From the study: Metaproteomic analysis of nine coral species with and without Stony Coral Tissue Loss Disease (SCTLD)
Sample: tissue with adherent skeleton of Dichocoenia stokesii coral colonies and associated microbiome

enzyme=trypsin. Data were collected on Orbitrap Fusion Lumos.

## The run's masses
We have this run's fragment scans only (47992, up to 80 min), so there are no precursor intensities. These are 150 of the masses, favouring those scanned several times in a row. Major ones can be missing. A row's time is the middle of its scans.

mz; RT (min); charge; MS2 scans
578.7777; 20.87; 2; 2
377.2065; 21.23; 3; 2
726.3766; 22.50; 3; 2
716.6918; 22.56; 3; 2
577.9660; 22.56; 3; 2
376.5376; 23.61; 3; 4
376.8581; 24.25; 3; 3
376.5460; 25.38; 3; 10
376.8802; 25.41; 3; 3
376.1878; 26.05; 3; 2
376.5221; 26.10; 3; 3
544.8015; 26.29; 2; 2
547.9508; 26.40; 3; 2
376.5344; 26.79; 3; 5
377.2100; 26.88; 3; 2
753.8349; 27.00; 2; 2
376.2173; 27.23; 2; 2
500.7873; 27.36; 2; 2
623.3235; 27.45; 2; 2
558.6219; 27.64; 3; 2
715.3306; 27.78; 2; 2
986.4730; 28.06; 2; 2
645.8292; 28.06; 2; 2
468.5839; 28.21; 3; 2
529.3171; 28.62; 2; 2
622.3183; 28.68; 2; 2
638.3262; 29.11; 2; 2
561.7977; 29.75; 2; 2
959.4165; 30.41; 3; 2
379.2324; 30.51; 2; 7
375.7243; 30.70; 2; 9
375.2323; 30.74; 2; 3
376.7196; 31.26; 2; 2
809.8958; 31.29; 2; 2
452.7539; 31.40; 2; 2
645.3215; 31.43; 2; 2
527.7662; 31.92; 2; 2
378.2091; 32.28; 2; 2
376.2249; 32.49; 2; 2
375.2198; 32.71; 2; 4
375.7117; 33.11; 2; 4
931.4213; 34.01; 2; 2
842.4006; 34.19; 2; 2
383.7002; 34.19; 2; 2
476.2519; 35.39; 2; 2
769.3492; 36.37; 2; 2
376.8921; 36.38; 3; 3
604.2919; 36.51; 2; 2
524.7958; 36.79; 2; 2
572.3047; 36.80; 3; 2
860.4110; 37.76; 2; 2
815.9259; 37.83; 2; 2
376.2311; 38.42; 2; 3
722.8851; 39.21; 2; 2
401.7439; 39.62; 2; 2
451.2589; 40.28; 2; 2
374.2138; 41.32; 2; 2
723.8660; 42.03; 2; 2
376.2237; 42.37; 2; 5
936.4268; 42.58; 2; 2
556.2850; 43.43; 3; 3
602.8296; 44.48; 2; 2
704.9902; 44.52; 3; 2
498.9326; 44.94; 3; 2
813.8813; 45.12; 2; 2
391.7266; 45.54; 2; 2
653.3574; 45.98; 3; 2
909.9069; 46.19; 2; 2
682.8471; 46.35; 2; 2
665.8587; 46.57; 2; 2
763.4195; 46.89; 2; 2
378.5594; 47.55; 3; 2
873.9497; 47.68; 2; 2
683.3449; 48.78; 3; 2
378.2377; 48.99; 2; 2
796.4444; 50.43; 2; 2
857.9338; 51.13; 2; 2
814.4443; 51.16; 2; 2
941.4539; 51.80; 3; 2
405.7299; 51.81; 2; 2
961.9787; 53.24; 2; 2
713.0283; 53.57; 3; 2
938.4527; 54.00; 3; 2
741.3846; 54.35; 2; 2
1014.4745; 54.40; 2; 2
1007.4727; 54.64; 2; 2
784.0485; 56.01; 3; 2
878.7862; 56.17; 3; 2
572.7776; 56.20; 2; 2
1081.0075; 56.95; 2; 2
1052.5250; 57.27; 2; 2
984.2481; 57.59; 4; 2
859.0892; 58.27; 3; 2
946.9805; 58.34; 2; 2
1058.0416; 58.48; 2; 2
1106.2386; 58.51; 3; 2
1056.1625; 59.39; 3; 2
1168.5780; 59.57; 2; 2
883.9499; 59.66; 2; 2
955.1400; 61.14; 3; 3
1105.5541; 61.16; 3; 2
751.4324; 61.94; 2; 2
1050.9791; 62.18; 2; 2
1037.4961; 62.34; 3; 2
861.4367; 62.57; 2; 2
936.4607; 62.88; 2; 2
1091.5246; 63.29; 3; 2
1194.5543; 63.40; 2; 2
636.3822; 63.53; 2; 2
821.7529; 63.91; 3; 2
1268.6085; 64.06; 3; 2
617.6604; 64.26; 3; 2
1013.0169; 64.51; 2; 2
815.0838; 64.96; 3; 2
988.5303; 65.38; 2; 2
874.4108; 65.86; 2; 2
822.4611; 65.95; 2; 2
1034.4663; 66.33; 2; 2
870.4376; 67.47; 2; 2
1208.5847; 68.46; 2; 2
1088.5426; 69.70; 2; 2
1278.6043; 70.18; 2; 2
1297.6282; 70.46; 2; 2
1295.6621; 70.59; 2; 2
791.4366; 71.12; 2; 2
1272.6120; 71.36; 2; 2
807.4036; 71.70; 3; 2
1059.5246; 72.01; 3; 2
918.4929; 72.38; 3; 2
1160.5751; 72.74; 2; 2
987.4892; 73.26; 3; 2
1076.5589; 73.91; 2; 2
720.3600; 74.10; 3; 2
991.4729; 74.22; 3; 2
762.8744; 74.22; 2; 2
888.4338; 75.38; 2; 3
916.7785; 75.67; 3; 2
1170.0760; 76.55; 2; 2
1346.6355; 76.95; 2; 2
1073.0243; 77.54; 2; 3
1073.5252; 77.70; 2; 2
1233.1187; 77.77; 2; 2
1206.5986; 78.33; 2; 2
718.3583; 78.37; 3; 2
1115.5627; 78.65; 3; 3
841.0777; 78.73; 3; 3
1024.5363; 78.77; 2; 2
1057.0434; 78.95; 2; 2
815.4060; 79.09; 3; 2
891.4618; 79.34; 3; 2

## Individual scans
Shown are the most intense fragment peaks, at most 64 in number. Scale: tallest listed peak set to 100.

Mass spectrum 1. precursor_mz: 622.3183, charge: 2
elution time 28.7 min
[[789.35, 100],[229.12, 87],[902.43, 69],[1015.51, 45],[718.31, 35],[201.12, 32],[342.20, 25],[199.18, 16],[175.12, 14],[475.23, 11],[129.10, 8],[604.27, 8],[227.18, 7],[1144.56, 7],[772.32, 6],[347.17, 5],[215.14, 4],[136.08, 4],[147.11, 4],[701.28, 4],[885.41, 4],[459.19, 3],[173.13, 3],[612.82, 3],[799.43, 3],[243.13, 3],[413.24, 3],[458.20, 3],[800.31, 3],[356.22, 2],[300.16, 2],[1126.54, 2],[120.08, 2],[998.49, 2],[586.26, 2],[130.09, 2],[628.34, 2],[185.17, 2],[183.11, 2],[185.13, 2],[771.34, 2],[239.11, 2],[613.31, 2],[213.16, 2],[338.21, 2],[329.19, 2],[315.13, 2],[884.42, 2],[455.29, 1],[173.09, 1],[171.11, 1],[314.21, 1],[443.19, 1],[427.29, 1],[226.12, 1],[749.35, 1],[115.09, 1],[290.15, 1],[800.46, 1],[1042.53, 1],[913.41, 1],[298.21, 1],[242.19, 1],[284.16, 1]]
Annotation:
* 175.12 = y1
* 185.13 = internal-IA
* 199.18 = internal-II-28
* 201.12 = a2
* 215.14 = internal-EI-28
* 227.18 = internal-II
* 229.12 = b2
* 243.13 = internal-EI
* 290.15 = y2
* 298.21 = internal-IIA
* 314.21 = a3
* 315.13 = internal-ANE
* 338.21 = internal-EII-18
* 342.20 = b3
* 347.17 = y3
* 356.22 = internal-EII
* 455.29 = b4
* 458.20 = y4-17
* 475.23 = y4
* 586.26 = y5-18
* 604.27 = y5
* 613.31 = precursor-18^2
* 701.28 = y6-17
* 718.31 = y6
* 771.34 = y7-18
* 772.32 = y7-17
* 789.35 = y7
* 884.42 = y8-18
* 885.41 = y8-17
* 902.43 = y8
* 998.49 = y9-17
* 1015.51 = y9
* 1126.54 = y10-18
* 1144.56 = y10
Interpretation: VEIIANEQGN[+0.9840]R (99%)

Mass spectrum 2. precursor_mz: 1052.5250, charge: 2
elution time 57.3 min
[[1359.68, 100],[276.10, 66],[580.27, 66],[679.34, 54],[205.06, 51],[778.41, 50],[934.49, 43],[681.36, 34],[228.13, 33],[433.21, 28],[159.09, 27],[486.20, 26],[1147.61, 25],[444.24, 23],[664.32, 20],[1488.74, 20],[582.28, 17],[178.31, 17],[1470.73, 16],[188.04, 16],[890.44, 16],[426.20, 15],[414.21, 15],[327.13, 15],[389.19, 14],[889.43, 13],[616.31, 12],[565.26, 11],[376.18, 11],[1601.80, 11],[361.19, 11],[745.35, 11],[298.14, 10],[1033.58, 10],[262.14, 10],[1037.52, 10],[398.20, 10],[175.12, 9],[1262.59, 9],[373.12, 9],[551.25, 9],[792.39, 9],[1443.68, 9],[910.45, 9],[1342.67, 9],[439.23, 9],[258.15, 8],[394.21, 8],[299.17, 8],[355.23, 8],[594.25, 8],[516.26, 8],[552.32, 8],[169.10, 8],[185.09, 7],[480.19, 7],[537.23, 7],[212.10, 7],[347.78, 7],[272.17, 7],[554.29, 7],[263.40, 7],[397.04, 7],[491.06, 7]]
Annotation:
* 228.13 = internal-LN
* 262.14 = y2
* 276.10 = b3
* 327.13 = internal-PDN
* 355.23 = internal-VGVV
* 361.19 = a4
* 376.18 = y3
* 389.19 = b4
* 426.20 = internal-PDNV
* 433.21 = y4
* 486.20 = b5-17
* 580.27 = y5
* 582.28 = internal-PDNVGV
* 616.31 = b6
* 679.34 = y6
* 745.35 = b7
* 778.41 = y7
* 934.49 = y9
* 1033.58 = y10
* 1147.61 = y11
* 1342.67 = y13-17
* 1359.68 = y13
* 1470.73 = y14-18
* 1488.74 = y14
* 1601.80 = y15
Interpretation: GMSLNLEPDNVGVVVFGNDK (99%)

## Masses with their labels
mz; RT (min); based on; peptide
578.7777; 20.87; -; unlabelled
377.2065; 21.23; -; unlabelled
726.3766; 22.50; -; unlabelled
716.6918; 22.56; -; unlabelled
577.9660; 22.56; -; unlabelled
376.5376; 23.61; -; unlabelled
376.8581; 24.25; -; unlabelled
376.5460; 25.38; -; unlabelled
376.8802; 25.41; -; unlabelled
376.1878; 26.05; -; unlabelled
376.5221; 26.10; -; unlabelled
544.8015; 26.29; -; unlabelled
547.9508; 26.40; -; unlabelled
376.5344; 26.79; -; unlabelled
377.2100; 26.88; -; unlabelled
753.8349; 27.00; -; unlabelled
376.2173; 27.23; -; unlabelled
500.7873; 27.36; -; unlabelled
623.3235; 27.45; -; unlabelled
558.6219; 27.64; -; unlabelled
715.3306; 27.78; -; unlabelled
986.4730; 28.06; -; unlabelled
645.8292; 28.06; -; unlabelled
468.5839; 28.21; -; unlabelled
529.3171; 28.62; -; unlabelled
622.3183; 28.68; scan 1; VEIIANEQGN[+0.9840]R
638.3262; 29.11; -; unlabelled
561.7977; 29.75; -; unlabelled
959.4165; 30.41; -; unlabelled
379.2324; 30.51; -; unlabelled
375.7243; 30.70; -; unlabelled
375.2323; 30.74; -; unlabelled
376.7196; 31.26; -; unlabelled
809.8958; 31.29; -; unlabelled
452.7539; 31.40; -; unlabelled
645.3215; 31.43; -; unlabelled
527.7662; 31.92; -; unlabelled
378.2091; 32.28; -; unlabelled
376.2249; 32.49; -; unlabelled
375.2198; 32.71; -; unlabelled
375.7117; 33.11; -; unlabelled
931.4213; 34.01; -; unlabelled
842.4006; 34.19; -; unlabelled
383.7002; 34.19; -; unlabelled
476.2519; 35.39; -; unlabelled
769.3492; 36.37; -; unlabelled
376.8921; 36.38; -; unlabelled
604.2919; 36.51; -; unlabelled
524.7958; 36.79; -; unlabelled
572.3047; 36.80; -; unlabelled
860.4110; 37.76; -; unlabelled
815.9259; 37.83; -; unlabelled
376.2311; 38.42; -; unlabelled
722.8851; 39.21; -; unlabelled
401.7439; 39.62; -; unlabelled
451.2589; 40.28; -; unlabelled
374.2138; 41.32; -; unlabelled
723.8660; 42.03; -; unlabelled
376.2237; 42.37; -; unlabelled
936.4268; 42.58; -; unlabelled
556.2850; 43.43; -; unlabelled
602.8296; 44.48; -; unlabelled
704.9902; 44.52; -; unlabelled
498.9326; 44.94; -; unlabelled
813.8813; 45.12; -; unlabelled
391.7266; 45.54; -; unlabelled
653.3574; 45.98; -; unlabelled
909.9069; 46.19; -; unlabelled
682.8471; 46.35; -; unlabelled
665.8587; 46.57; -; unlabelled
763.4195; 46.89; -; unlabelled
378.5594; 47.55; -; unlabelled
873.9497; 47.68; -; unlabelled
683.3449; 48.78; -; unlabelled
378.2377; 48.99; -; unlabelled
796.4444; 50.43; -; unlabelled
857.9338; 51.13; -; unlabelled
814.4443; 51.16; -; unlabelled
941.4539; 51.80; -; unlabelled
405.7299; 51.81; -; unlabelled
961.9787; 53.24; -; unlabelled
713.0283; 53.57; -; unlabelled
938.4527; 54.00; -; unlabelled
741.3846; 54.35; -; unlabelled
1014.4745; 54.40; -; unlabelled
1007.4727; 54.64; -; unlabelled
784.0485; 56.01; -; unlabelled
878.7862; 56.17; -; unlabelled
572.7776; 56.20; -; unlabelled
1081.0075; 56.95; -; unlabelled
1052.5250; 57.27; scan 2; GMSLNLEPDNVGVVVFGNDK
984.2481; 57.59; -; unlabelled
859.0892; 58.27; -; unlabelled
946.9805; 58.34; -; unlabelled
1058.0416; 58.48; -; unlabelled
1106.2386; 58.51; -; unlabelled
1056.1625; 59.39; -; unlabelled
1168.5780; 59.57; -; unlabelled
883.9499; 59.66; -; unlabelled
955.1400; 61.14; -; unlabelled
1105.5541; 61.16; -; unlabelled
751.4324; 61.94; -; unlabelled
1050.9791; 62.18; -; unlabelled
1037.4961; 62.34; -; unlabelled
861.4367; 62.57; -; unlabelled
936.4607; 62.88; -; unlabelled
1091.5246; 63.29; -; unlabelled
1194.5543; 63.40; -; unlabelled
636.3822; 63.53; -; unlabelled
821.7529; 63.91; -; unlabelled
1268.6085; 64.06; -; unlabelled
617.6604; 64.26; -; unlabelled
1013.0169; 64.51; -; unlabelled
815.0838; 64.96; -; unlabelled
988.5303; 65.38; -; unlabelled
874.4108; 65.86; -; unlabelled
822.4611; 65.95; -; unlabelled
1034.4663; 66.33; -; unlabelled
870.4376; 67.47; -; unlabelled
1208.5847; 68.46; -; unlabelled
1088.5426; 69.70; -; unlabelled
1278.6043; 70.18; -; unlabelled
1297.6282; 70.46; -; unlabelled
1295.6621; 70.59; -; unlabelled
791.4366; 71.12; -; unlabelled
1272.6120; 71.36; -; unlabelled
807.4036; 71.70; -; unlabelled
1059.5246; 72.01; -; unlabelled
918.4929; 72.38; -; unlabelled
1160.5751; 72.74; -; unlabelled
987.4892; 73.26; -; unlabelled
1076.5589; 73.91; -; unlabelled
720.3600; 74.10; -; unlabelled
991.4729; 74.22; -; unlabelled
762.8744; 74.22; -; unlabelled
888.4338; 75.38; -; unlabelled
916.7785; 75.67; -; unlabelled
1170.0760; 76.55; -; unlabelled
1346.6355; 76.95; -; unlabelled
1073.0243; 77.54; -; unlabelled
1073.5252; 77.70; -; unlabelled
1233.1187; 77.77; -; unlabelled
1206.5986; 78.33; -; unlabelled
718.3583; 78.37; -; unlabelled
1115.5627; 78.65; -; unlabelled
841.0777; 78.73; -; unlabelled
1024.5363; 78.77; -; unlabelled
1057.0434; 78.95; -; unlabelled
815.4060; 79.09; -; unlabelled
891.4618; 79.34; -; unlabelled